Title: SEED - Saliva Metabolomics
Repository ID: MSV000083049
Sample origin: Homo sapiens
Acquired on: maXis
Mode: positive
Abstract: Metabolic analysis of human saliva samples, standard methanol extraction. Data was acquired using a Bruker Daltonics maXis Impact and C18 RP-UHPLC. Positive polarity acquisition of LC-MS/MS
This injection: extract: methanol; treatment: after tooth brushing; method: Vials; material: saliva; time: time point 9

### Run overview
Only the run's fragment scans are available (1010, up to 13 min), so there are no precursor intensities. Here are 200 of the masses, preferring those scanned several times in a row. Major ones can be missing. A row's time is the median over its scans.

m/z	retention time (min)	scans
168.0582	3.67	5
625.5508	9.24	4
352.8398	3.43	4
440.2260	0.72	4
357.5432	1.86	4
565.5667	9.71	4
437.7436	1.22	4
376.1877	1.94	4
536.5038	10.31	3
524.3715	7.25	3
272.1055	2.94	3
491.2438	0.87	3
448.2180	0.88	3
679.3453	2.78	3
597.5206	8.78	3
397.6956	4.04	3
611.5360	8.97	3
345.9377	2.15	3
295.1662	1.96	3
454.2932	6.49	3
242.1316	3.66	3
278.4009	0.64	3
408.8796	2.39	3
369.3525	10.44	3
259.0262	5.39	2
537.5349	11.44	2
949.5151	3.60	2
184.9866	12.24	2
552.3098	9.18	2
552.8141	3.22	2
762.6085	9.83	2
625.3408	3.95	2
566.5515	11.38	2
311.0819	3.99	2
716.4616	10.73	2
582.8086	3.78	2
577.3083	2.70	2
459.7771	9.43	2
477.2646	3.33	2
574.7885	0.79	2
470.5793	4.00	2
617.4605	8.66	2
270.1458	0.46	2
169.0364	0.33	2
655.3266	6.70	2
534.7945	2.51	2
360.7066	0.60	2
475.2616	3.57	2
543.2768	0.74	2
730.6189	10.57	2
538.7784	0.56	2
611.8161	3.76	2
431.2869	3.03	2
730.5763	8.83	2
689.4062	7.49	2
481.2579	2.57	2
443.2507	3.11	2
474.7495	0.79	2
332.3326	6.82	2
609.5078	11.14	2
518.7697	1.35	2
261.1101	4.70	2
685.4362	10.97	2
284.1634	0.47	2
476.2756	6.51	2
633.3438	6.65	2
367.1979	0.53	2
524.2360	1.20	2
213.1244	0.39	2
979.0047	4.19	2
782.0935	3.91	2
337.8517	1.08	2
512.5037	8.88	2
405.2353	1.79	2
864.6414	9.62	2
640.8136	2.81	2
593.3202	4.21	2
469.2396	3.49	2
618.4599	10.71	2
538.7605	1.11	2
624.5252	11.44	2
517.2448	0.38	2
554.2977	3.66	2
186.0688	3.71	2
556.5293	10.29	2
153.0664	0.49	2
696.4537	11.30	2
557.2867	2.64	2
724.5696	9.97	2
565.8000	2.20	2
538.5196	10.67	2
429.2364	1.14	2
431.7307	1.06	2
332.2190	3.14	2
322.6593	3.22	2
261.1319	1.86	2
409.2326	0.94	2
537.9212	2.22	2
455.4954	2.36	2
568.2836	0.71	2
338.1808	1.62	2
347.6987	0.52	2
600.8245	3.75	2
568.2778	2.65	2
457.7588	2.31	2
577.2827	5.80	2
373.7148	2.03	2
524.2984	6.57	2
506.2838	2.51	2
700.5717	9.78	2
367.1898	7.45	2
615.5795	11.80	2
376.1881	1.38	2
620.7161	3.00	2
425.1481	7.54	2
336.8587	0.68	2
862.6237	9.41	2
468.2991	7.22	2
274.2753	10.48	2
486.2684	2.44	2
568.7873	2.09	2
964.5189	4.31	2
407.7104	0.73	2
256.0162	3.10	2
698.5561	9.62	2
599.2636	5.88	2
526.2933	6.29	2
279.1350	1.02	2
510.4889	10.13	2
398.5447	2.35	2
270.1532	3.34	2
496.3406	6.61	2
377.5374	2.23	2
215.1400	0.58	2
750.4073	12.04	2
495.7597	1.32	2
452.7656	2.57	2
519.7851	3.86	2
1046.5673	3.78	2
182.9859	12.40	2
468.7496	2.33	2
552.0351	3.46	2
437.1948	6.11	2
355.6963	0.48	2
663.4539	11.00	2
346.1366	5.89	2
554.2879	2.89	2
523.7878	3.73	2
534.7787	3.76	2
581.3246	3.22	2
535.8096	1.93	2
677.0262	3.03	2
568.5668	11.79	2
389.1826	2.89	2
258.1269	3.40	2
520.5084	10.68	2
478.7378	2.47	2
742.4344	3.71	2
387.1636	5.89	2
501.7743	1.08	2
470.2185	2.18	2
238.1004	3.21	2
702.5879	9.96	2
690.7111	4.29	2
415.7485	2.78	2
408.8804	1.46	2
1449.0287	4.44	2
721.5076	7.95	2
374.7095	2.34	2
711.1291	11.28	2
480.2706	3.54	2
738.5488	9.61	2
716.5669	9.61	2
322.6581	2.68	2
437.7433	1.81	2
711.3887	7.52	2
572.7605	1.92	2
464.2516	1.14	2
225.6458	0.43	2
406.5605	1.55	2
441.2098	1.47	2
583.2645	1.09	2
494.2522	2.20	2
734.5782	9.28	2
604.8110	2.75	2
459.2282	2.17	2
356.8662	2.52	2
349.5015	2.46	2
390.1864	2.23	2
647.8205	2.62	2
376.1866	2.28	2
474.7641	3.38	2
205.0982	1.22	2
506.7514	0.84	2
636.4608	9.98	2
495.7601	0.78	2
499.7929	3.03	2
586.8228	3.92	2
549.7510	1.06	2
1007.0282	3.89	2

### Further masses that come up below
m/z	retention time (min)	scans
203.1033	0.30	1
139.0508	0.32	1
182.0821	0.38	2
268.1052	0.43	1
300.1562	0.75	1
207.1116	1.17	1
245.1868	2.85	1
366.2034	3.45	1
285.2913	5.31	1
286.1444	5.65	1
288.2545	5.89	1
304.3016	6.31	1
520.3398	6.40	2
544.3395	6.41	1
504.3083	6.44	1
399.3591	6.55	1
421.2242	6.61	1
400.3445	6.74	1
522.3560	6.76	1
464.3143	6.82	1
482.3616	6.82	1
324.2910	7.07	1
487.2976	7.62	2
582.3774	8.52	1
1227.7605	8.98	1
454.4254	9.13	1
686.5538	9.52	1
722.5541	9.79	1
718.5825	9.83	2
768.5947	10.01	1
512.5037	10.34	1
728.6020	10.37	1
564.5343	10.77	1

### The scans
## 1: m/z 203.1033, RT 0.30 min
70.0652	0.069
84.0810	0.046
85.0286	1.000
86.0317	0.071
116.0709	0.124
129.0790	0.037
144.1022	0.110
Likely Ser-Pro, NC(CO)C(=O)N1CCCC1C(=O)O or a close isomer (C8H14N2O4, [M+H]+). (p = 0.74).
Peak assignments:
144.1022: C7H14NO2+
116.0709: C5H10NO2+
85.0286: C4H5O2+
84.0810: C5H10N+
70.0652: C4H8N+

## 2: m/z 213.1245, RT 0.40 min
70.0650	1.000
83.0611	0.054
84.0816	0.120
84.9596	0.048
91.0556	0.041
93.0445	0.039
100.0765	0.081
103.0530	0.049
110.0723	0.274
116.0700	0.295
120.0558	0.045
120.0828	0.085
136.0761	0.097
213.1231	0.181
[M+H]+ of C10H16N2O3; a weak lead is Pro-Pro, O=C(O)C1CCCN1C(=O)C1CCCN1 or something close to it. (p = 0.67).
Peak assignments:
213.1231: C10H17N2O3+ (precursor)
136.0761: C8H10NO+
116.0700: C5H10NO2+
100.0765: C5H10NO+
91.0556: C7H7+
84.0816: C5H10N+
83.0611: C4H7N2+
70.0650: C4H8N+

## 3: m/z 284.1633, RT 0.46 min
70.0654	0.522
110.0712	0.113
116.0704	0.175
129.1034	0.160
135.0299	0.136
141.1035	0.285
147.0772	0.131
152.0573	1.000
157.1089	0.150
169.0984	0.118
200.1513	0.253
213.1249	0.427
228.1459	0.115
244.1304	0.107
Likely Ala-Pro-Pro, CC(N)C(=O)N1CCCC1C(=O)N1CCCC1C(=O)O or a close isomer (C13H21N3O4, [M+H]+). (p = 0.73).
Peak assignments:
244.1304: C10H18N3O4+
213.1249: C10H17N2O3+
169.0984: C8H13N2O2+
147.0772: C5H11N2O3+
141.1035: C7H13N2O+
129.1034: C6H13N2O+
116.0704: C5H10NO2+
110.0712: C5H8N3+
70.0654: C4H8N+

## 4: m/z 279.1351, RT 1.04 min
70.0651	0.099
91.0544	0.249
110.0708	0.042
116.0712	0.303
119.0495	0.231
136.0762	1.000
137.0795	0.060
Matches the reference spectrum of tyrosyl-proline. Formula C14H18N2O4, ion [M+H]+, structure NC(Cc1ccc(O)cc1)C(=O)N1CCCC1C(=O)O.
Peak assignments:
136.0762: C8H10NO+ tyrosine immonium
119.0495: C8H7O+
116.0712: C5H10NO2+ (piece *N1CCCC1C(=O)O)
91.0544: C7H7+ benzyl/tropylium
70.0651: C4H8N+ pyrrolinium (proline/pyrrolidine immonium)

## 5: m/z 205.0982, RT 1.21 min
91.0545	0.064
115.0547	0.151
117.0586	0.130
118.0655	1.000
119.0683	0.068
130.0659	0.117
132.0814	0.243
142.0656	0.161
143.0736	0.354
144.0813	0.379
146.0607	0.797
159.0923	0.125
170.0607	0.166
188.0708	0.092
Neutral formula C11H12N2O2 ([M+H]+); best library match Tryptophan, SMILES NC(Cc1c[nH]c2ccccc12)C(=O)O.
Peak assignments:
188.0708: C11H10NO2+
170.0607: C11H8NO+
159.0923: C10H11N2+ tryptophan immonium
146.0607: C9H8NO+
144.0813: C10H10N+
142.0656: C10H8N+
132.0814: C9H10N+ (piece *Cc1c[nH]c2ccccc12)
130.0659: C9H8N+ indolylmethyl (quinolinium)
118.0655: C8H8N+ (piece *c1c[nH]c2ccccc12)
115.0547: C9H7+
91.0545: C7H7+

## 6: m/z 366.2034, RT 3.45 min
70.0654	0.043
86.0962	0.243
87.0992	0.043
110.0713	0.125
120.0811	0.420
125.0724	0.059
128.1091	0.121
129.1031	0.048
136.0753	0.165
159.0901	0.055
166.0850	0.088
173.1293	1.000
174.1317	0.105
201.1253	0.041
[M+H]+ of C18H27N3O5; a weak lead is Ser-Leu-Phe, CC(C)CC(NC(=O)C(N)CO)C(=O)NC(Cc1ccccc1)C(=O)O or something close to it. (p = 0.52). Class: Polypeptides.
Candidates for C18H27N3O5 [M+H]+, with the chance of each:
Ser-Leu-Phe, CC(C)CC(NC(=O)C(N)CO)C(=O)NC(Cc1ccccc1)C(=O)O 0.26
Ser-Ile-Phe, CCC(C)C(NC(=O)C(N)CO)C(=O)NC(Cc1ccccc1)C(=O)O 0.07
none of these 0.67
Peak assignments:
201.1253: C9H17N2O3+
173.1293: C8H17N2O2+
136.0753: C8H10NO+
129.1031: C6H13N2O+
125.0724: C6H9N2O+
120.0811: C8H10N+
110.0713: C5H8N3+
86.0962: C5H12N+
70.0654: C4H8N+

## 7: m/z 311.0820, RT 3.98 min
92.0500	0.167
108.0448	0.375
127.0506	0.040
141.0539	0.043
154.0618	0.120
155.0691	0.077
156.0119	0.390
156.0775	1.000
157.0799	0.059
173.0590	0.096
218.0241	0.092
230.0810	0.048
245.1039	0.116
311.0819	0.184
[M+H]+ of C12H14N4O4S, probably Sulfadimethoxine, COc1cc(NS(=O)(=O)c2ccc(N)cc2)nc(OC)n1. (p = 0.79). Class: Benzene and substituted derivatives.
Candidates for C12H14N4O4S [M+H]+, with the chance of each:
Sulfadimethoxine, COc1cc(NS(=O)(=O)c2ccc(N)cc2)nc(OC)n1 0.79
sulphamoprine, COc1cc(OC)nc(NS(=O)(=O)c2ccc(N)cc2)n1 0.09
Sulfadoxine, COc1ncnc(NS(=O)(=O)c2ccc(N)cc2)c1OC 0.05
none of these 0.07
Peak assignments:
311.0819: C12H15N4O4S+ (precursor)
245.1039: C12H13N4O2+
218.0241: C6H8N3O4S+ (piece *S(=O)(=O)Nc1cc(OC)nc(OC)n1)
156.0775: C6H10N3O2+ (piece *Nc1cc(OC)nc(OC)n1)
156.0119: C6H6NO2S+ (piece *S(=O)(=O)c1ccc(N)cc1)
154.0618: C6H8N3O2+ (piece *Nc1cc(OC)nc(OC)n1)
108.0448: C6H6NO+
92.0500: C6H6N+ (piece *c1ccc(N)cc1)

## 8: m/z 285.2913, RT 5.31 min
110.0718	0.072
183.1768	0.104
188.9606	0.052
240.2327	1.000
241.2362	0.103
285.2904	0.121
[M+H]+ of C17H36N2O; a weak lead is N-[3-(Dimethylamino)propyl]dodecanamide, CCCCCCCCCCCC(=O)NCCCN(C)C or something close to it. (p = 0.53).
Candidates for C17H36N2O [M+H]+, with the chance of each:
N-[3-(Dimethylamino)propyl]dodecanamide, CCCCCCCCCCCC(=O)NCCCN(C)C 0.47
N-[2-(dimethylamino)ethyl]tridecanamide, CCCCCCCCCCCCC(=O)NCCN(C)C 0.12
N-[3-(ethylamino)propyl]dodecanamide, CCCCCCCCCCCC(=O)NCCCNCC 0.09
none of these 0.32
Peak assignments:
285.2904: C17H37N2O+ (precursor)
240.2327: C15H30NO+

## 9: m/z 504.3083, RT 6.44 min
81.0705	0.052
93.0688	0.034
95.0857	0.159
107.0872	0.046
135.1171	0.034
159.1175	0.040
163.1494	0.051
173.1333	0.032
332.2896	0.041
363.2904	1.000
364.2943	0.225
Fragments are those of a lysophosphatidylethanolamine. Mass fits LPE 20:3, C25H46NO7P, as [M+H]+.
Peak assignments:
363.2904: C23H39O3+
163.1494: C12H19+
107.0872: C8H11+
95.0857: C7H11+
81.0705: C6H9+

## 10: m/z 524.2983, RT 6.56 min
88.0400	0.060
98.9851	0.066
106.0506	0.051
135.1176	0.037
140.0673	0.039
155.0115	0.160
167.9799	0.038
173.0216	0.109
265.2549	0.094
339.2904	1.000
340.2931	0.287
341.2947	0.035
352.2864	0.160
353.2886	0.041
C24H46NO9P, [M+H]+: LPS 18:1 or an isomer (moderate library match).
Peak assignments:
352.2864: C21H38NO3+
339.2904: C21H39O3+
265.2549: C18H33O+
173.0216: C3H10O6P+
155.0115: C3H8O5P+
106.0506: C3H8NO3+
98.9851: H4O4P+
88.0400: C3H6NO2+

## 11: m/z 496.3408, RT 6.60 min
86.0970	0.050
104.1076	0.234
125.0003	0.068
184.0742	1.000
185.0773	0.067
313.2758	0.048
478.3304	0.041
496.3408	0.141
lysophosphatidylcholine; LPC 16:0; C24H50NO7P; [M+H]+.
Peak assignments:
496.3408: C24H51NO7P+ (precursor)
478.3304: C24H49NO6P+
313.2758: C19H37O3+
184.0742: C5H15NO4P+
125.0003: C2H6O4P+
104.1076: C5H14NO+
86.0970: C5H12N+

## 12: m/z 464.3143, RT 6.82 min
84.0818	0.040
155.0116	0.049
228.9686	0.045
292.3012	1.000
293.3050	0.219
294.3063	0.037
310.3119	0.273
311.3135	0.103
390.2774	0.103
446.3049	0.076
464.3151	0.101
LPE O-18:2, C23H46NO6P, [M+H]+ (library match).
Peak assignments:
464.3151: C23H47NO6P+ (precursor)
446.3049: C23H45NO5P+
390.2774: C20H41NO4P+
310.3119: C20H40NO+
292.3012: C20H38N+
155.0116: C3H8O5P+

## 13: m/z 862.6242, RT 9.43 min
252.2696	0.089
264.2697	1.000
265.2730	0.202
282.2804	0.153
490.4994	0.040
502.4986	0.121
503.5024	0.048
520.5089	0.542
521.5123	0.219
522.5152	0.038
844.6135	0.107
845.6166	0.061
Hex2Cer 18:1;O2/16:0, C46H87NO13, [M+H]+ (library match). Double-bond positions are not determined. Compound class: dihexosylceramide.
Peak assignments:
844.6135: C46H86NO12+
520.5089: C34H66NO2+
502.4986: C34H64NO+
490.4994: C33H64NO+
282.2804: C18H36NO+
264.2697: C18H34N+
252.2696: C17H34N+

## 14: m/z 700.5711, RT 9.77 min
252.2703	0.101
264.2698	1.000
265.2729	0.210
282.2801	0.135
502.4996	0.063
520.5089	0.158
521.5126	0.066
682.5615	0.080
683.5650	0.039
HexCer 18:1;O2/16:0, C40H77NO8, [M+H]+; hexosylceramide by its class-specific fragments.
Peak assignments:
682.5615: C40H76NO7+
520.5089: C34H66NO2+
502.4996: C34H64NO+
282.2801: C18H36NO+
264.2698: C18H34N+
252.2703: C17H34N+

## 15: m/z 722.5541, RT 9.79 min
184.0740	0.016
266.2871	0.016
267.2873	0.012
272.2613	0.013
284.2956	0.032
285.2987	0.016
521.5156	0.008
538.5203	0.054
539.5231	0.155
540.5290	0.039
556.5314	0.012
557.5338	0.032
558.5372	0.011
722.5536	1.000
Elutes with scan 14, and the two masses fit one molecule, C40H77NO8, as [M+H]+ there and [M+Na]+ here. Tentatively the lipid HexCer 34:1;O2 (C40H77NO8, [M+Na]+). This ion alone may not settle the call. (p = 0.68).
Peak assignments:
722.5536: C40H77NNaO8+ (precursor)
556.5314: C34H70NO4+
538.5203: C34H68NO3+
284.2956: C18H38NO+
272.2613: C16H34NO2+
266.2871: C18H36N+

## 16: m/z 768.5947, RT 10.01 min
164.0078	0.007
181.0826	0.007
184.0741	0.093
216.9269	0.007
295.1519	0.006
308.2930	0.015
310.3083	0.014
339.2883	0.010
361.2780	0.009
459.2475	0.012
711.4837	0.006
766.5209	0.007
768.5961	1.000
ether phosphatidylcholine; PC O-36:4; C44H82NO7P; [M+H]+. Sum composition; the individual chains are not resolved.
Peak assignments:
768.5961: C44H83NO7P+ (precursor)
339.2883: C21H39O3+
308.2930: C20H38NO+
295.1519: C23H19+
184.0741: C5H15NO4P+

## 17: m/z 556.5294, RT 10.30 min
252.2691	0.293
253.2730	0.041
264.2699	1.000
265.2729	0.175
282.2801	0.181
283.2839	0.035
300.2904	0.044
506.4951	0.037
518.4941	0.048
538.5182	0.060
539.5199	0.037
Tentatively the lipid Cer 34:0;O3 (C34H69NO4, [M+H]+). (p = 0.59).
Peak assignments:
538.5182: C34H68NO3+
300.2904: C18H38NO2+
282.2801: C18H36NO+
264.2699: C18H34N+
252.2691: C17H34N+

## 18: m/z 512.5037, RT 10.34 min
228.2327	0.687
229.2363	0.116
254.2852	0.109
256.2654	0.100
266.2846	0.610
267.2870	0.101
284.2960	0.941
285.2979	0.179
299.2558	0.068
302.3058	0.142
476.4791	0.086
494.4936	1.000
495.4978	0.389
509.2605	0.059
Tentative: Cer 32:0;O2 (C32H65NO3, [M+H]+).
Peak assignments:
494.4936: C32H64NO2+
302.3058: C18H40NO2+
284.2960: C18H38NO+
266.2846: C18H36N+
256.2654: C16H34NO+
254.2852: C17H36N+
228.2327: C14H30NO+

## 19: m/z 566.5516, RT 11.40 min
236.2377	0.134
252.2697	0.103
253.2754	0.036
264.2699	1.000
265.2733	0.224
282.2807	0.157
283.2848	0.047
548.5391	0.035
Fragments are those of a ceramide. Mass fits Cer 18:1;O2/18:0, C36H71NO3, as [M+H]+. Double-bond positions are not determined.
Peak assignments:
282.2807: C18H36NO+
264.2699: C18H34N+
252.2697: C17H34N+
236.2377: C16H30N+

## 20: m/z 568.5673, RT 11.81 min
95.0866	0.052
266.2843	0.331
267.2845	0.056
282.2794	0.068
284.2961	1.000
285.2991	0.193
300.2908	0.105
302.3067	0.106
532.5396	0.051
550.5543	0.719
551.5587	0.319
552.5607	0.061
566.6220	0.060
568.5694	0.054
Tentative: Cer 36:0;O2 (C36H73NO3, [M+H]+). Sum composition; the individual chains are not resolved. Belongs to ceramide.
Peak assignments:
568.5694: C36H74NO3+ (precursor)
550.5543: C36H72NO2+
302.3067: C18H40NO2+
284.2961: C18H38NO+
266.2843: C18H36N+

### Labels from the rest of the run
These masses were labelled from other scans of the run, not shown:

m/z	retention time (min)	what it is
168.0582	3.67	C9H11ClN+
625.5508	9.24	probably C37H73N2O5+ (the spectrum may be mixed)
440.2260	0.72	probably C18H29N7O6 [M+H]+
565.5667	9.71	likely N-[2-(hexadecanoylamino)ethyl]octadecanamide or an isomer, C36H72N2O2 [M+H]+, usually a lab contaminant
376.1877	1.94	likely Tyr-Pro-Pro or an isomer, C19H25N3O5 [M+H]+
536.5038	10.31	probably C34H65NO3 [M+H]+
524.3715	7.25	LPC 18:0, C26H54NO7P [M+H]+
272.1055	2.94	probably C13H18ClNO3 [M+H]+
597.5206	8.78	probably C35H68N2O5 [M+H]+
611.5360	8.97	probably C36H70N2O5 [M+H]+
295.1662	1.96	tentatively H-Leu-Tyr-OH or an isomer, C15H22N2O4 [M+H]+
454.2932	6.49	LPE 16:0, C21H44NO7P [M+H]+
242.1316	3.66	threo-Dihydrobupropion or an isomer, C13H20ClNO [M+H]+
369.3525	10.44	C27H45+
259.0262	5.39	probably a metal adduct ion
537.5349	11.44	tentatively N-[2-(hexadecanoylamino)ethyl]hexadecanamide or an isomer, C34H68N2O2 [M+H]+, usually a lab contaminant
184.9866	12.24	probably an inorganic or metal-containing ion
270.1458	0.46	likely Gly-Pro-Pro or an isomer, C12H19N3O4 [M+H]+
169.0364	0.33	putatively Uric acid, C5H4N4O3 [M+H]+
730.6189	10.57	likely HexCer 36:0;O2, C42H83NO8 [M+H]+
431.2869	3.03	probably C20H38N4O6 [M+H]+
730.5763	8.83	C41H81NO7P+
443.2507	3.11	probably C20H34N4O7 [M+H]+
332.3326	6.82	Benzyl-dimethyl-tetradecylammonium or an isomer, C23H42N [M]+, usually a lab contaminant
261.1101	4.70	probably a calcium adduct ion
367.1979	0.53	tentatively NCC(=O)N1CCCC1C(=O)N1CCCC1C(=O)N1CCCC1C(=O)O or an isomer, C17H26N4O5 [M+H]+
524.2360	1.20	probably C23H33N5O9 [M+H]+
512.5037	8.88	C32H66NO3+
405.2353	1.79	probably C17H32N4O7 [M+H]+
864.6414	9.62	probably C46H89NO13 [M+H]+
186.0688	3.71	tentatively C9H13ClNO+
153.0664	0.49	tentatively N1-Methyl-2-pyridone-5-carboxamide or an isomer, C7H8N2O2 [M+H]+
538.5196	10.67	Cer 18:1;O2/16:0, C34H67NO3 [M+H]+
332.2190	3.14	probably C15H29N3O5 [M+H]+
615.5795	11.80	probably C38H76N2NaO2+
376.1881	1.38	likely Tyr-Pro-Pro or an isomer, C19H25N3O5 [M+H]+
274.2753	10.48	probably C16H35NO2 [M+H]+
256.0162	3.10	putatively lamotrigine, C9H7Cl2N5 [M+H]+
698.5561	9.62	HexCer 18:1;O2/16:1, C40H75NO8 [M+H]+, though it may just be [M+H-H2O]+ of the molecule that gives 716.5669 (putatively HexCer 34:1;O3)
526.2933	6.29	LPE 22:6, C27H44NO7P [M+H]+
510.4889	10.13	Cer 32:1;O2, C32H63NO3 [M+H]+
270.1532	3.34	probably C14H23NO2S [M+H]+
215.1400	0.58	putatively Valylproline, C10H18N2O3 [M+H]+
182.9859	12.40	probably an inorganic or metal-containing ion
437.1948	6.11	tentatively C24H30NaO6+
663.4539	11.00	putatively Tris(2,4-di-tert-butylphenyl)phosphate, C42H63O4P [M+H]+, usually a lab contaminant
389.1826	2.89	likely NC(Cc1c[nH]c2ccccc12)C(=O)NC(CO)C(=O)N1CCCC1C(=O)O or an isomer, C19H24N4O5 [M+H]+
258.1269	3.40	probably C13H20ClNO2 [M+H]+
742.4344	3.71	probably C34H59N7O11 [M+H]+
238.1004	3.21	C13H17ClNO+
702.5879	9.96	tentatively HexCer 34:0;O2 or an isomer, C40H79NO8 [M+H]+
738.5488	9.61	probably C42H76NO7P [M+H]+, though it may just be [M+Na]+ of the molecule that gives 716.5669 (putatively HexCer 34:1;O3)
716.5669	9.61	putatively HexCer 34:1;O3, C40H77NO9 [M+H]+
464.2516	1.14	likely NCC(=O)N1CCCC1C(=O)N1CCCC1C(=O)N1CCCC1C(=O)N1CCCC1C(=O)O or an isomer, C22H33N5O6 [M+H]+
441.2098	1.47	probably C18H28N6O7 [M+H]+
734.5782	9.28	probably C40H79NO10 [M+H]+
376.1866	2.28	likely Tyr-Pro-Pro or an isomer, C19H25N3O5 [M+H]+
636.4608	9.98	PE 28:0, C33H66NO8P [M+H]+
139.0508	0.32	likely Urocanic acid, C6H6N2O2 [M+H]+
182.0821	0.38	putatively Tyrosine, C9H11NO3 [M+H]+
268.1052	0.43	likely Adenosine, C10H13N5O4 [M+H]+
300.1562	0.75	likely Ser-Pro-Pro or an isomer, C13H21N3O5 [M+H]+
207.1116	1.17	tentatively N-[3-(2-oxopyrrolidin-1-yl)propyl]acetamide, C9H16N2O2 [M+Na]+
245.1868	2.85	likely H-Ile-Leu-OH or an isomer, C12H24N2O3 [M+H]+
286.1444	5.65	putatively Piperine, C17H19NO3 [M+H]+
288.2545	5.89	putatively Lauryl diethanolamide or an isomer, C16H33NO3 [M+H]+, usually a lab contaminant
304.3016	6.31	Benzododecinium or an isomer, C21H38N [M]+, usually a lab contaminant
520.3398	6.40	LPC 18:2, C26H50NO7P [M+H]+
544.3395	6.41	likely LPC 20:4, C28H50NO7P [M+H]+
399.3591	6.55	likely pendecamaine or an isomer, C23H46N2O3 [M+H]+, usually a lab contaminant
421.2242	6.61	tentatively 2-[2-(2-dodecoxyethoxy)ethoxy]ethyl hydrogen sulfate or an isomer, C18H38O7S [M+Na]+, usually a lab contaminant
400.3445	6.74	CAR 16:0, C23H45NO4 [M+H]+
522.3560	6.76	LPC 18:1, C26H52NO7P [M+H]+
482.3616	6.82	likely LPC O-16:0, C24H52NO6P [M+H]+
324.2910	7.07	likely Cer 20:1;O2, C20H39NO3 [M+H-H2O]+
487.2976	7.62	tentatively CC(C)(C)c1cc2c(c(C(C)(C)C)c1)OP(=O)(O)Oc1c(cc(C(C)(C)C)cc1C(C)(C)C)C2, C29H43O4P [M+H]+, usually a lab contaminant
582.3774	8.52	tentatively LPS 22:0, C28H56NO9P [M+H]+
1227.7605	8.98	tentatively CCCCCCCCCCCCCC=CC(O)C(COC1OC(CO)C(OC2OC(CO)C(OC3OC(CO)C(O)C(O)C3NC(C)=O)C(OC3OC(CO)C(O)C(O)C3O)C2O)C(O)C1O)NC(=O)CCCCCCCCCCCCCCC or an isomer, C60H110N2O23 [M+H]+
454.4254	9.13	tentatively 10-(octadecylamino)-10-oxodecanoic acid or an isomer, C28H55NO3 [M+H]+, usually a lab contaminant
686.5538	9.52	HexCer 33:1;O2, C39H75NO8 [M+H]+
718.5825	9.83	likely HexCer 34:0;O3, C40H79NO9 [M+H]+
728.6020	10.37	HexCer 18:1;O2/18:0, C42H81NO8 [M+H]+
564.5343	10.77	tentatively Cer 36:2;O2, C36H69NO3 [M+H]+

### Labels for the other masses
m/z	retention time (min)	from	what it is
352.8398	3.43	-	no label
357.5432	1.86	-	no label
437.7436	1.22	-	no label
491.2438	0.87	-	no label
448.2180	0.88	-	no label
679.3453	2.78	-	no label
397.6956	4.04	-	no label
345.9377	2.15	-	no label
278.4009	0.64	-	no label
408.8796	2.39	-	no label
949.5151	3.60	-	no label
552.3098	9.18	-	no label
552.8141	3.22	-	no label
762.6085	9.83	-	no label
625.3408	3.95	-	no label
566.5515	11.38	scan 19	Cer 18:1;O2/18:0, C36H71NO3 [M+H]+
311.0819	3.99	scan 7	likely Sulfadimethoxine, C12H14N4O4S [M+H]+, often an added standard
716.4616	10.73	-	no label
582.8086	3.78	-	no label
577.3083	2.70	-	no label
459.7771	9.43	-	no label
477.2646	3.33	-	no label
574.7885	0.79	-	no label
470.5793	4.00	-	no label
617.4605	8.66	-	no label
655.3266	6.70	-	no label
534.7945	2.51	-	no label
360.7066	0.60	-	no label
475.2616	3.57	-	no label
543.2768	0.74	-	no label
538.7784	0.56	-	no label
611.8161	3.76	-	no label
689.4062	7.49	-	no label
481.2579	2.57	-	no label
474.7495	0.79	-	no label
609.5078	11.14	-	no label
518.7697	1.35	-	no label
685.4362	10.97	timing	probably [M+Na]+ of the molecule that gives 663.4539 (putatively Tris(2,4-di-tert-butylphenyl)phosphate), usually a lab contaminant
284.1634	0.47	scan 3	likely Ala-Pro-Pro or an isomer, C13H21N3O4 [M+H]+
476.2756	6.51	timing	probably [M+Na]+ of the molecule that gives 454.2932 (LPE 16:0)
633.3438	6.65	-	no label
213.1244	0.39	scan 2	tentatively Pro-Pro or an isomer, C10H16N2O3 [M+H]+
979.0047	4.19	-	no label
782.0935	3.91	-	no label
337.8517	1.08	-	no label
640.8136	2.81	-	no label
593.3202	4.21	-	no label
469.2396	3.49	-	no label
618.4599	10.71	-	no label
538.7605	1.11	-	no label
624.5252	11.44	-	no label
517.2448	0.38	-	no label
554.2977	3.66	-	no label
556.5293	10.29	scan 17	tentatively Cer 34:0;O3, C34H69NO4 [M+H]+
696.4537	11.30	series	likely a PEG-type polymer or detergent, in a series with steps of C2H4O
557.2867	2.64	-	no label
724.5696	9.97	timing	probably [M+Na]+ of the molecule that gives 702.5879 (tentatively HexCer 34:0;O2 or an isomer)
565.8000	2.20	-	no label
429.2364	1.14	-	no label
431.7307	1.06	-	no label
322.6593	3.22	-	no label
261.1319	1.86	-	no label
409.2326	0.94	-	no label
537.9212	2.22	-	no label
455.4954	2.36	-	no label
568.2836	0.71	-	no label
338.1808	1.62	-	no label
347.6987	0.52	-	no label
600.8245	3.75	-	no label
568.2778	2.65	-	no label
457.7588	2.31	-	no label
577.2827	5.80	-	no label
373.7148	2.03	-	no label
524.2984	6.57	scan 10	tentatively LPS 18:1 or an isomer, C24H46NO9P [M+H]+
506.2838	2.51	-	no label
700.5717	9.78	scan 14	HexCer 18:1;O2/16:0, C40H77NO8 [M+H]+
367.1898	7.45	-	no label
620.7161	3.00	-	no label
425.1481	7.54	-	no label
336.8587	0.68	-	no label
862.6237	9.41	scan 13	putatively Hex2Cer 18:1;O2/16:0, C46H87NO13 [M+H]+
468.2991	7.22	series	likely a PEG-type polymer or detergent, in a series with steps of C2H4O
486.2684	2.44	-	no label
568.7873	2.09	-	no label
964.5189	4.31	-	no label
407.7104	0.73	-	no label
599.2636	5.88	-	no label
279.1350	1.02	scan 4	putatively tyrosyl-proline, C14H18N2O4 [M+H]+
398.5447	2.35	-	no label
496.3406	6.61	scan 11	LPC 16:0, C24H50NO7P [M+H]+
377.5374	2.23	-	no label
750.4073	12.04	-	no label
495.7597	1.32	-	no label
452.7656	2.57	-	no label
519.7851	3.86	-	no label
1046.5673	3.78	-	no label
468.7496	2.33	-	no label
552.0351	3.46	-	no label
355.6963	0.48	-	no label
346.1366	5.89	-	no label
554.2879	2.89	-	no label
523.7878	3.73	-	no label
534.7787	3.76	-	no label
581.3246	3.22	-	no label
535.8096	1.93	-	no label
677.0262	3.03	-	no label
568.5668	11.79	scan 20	tentatively Cer 36:0;O2 or an isomer, C36H73NO3 [M+H]+
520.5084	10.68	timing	probably [M+H-H2O]+ of the molecule that gives 538.5196 (Cer 18:1;O2/16:0)
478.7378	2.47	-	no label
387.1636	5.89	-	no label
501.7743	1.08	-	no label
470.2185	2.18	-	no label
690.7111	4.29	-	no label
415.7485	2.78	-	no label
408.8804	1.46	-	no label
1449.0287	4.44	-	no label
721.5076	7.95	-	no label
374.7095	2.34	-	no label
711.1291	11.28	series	likely a PEG-type polymer or detergent, in a series with steps of C2H4O
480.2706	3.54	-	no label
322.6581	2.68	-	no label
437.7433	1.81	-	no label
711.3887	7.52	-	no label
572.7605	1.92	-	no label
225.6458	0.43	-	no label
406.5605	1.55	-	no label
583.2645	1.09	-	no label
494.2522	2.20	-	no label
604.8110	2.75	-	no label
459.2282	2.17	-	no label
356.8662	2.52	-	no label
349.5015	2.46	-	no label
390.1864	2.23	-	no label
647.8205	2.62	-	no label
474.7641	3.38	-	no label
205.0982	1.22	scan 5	putatively Tryptophan, C11H12N2O2 [M+H]+
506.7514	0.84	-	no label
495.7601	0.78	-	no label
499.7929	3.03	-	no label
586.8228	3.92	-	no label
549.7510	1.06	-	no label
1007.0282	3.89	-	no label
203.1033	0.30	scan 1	likely Ser-Pro or an isomer, C8H14N2O4 [M+H]+
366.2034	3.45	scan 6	tentatively Ser-Leu-Phe or an isomer, C18H27N3O5 [M+H]+
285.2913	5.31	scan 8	tentatively N-[3-(Dimethylamino)propyl]dodecanamide or an isomer, C17H36N2O [M+H]+, usually a lab contaminant
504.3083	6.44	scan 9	LPE 20:3, C25H46NO7P [M+H]+
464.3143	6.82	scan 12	putatively LPE O-18:2, C23H46NO6P [M+H]+
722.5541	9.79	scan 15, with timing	probably [M+Na]+ of the molecule that gives 700.5717 (HexCer 18:1;O2/16:0)
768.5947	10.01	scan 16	PC O-36:4, C44H82NO7P [M+H]+
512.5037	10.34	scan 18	tentatively Cer 32:0;O2 or an isomer, C32H65NO3 [M+H]+

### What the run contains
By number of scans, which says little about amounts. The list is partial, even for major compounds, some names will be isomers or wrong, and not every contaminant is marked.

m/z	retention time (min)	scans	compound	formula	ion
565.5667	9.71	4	likely N-[2-(hexadecanoylamino)ethyl]octadecanamide or an isomer, usually a lab contaminant	C36H72N2O2	[M+H]+
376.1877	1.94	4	likely Tyr-Pro-Pro or an isomer	C19H25N3O5	[M+H]+
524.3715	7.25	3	LPC 18:0	C26H54NO7P	[M+H]+
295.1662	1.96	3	tentatively H-Leu-Tyr-OH or an isomer	C15H22N2O4	[M+H]+
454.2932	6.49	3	LPE 16:0	C21H44NO7P	[M+H]+
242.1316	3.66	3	threo-Dihydrobupropion or an isomer	C13H20ClNO	[M+H]+
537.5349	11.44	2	tentatively N-[2-(hexadecanoylamino)ethyl]hexadecanamide or an isomer, usually a lab contaminant	C34H68N2O2	[M+H]+
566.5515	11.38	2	Cer 18:1;O2/18:0	C36H71NO3	[M+H]+
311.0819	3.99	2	likely Sulfadimethoxine, often an added standard	C12H14N4O4S	[M+H]+
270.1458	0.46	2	likely Gly-Pro-Pro or an isomer	C12H19N3O4	[M+H]+
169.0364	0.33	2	putatively Uric acid	C5H4N4O3	[M+H]+
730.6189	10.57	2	likely HexCer 36:0;O2	C42H83NO8	[M+H]+
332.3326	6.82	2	Benzyl-dimethyl-tetradecylammonium or an isomer, usually a lab contaminant	C23H42N	[M]+
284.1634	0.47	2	likely Ala-Pro-Pro or an isomer	C13H21N3O4	[M+H]+
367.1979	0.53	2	tentatively NCC(=O)N1CCCC1C(=O)N1CCCC1C(=O)N1CCCC1C(=O)O or an isomer	C17H26N4O5	[M+H]+
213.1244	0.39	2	tentatively Pro-Pro or an isomer	C10H16N2O3	[M+H]+
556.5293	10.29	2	tentatively Cer 34:0;O3	C34H69NO4	[M+H]+
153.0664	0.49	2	tentatively N1-Methyl-2-pyridone-5-carboxamide or an isomer	C7H8N2O2	[M+H]+
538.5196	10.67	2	Cer 18:1;O2/16:0	C34H67NO3	[M+H]+
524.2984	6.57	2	tentatively LPS 18:1 or an isomer	C24H46NO9P	[M+H]+
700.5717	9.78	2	HexCer 18:1;O2/16:0	C40H77NO8	[M+H]+
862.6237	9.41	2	putatively Hex2Cer 18:1;O2/16:0	C46H87NO13	[M+H]+
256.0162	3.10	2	putatively lamotrigine	C9H7Cl2N5	[M+H]+
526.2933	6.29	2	LPE 22:6	C27H44NO7P	[M+H]+
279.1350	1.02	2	putatively tyrosyl-proline	C14H18N2O4	[M+H]+
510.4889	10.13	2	Cer 32:1;O2	C32H63NO3	[M+H]+
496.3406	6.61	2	LPC 16:0	C24H50NO7P	[M+H]+
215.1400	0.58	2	putatively Valylproline	C10H18N2O3	[M+H]+
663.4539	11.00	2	putatively Tris(2,4-di-tert-butylphenyl)phosphate, usually a lab contaminant	C42H63O4P	[M+H]+
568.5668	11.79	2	tentatively Cer 36:0;O2 or an isomer	C36H73NO3	[M+H]+
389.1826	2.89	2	likely NC(Cc1c[nH]c2ccccc12)C(=O)NC(CO)C(=O)N1CCCC1C(=O)O or an isomer	C19H24N4O5	[M+H]+
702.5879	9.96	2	tentatively HexCer 34:0;O2 or an isomer	C40H79NO8	[M+H]+
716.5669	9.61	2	putatively HexCer 34:1;O3	C40H77NO9	[M+H]+
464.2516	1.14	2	likely NCC(=O)N1CCCC1C(=O)N1CCCC1C(=O)N1CCCC1C(=O)N1CCCC1C(=O)O or an isomer	C22H33N5O6	[M+H]+
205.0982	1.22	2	putatively Tryptophan	C11H12N2O2	[M+H]+
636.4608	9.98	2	PE 28:0	C33H66NO8P	[M+H]+
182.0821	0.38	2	putatively Tyrosine	C9H11NO3	[M+H]+
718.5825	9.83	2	likely HexCer 34:0;O3	C40H79NO9	[M+H]+
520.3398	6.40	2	LPC 18:2	C26H50NO7P	[M+H]+
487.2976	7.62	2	tentatively CC(C)(C)c1cc2c(c(C(C)(C)C)c1)OP(=O)(O)Oc1c(cc(C(C)(C)C)cc1C(C)(C)C)C2, usually a lab contaminant	C29H43O4P	[M+H]+
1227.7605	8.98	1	tentatively CCCCCCCCCCCCCC=CC(O)C(COC1OC(CO)C(OC2OC(CO)C(OC3OC(CO)C(O)C(O)C3NC(C)=O)C(OC3OC(CO)C(O)C(O)C3O)C2O)C(O)C1O)NC(=O)CCCCCCCCCCCCCCC or an isomer	C60H110N2O23	[M+H]+
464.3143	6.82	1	putatively LPE O-18:2	C23H46NO6P	[M+H]+
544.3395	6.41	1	likely LPC 20:4	C28H50NO7P	[M+H]+
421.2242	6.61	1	tentatively 2-[2-(2-dodecoxyethoxy)ethoxy]ethyl hydrogen sulfate or an isomer, usually a lab contaminant	C18H38O7S	[M+Na]+
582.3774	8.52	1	tentatively LPS 22:0	C28H56NO9P	[M+H]+
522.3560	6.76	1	LPC 18:1	C26H52NO7P	[M+H]+
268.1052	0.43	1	likely Adenosine	C10H13N5O4	[M+H]+
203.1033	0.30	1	likely Ser-Pro or an isomer	C8H14N2O4	[M+H]+
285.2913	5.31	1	tentatively N-[3-(Dimethylamino)propyl]dodecanamide or an isomer, usually a lab contaminant	C17H36N2O	[M+H]+
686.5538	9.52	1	HexCer 33:1;O2	C39H75NO8	[M+H]+
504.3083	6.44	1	LPE 20:3	C25H46NO7P	[M+H]+
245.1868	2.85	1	likely H-Ile-Leu-OH or an isomer	C12H24N2O3	[M+H]+
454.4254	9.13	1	tentatively 10-(octadecylamino)-10-oxodecanoic acid or an isomer, usually a lab contaminant	C28H55NO3	[M+H]+
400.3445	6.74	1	CAR 16:0	C23H45NO4	[M+H]+
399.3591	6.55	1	likely pendecamaine or an isomer, usually a lab contaminant	C23H46N2O3	[M+H]+
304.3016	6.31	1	Benzododecinium or an isomer, usually a lab contaminant	C21H38N	[M]+
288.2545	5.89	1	putatively Lauryl diethanolamide or an isomer, usually a lab contaminant	C16H33NO3	[M+H]+
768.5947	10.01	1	PC O-36:4	C44H82NO7P	[M+H]+
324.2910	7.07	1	likely Cer 20:1;O2	C20H39NO3	[M+H-H2O]+
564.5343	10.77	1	tentatively Cer 36:2;O2	C36H69NO3	[M+H]+
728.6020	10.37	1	HexCer 18:1;O2/18:0	C42H81NO8	[M+H]+
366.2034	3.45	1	tentatively Ser-Leu-Phe or an isomer	C18H27N3O5	[M+H]+
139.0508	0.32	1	likely Urocanic acid	C6H6N2O2	[M+H]+
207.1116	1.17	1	tentatively N-[3-(2-oxopyrrolidin-1-yl)propyl]acetamide	C9H16N2O2	[M+Na]+
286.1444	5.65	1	putatively Piperine	C17H19NO3	[M+H]+
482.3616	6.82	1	likely LPC O-16:0	C24H52NO6P	[M+H]+
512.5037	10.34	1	tentatively Cer 32:0;O2 or an isomer	C32H65NO3	[M+H]+
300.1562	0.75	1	likely Ser-Pro-Pro or an isomer	C13H21N3O5	[M+H]+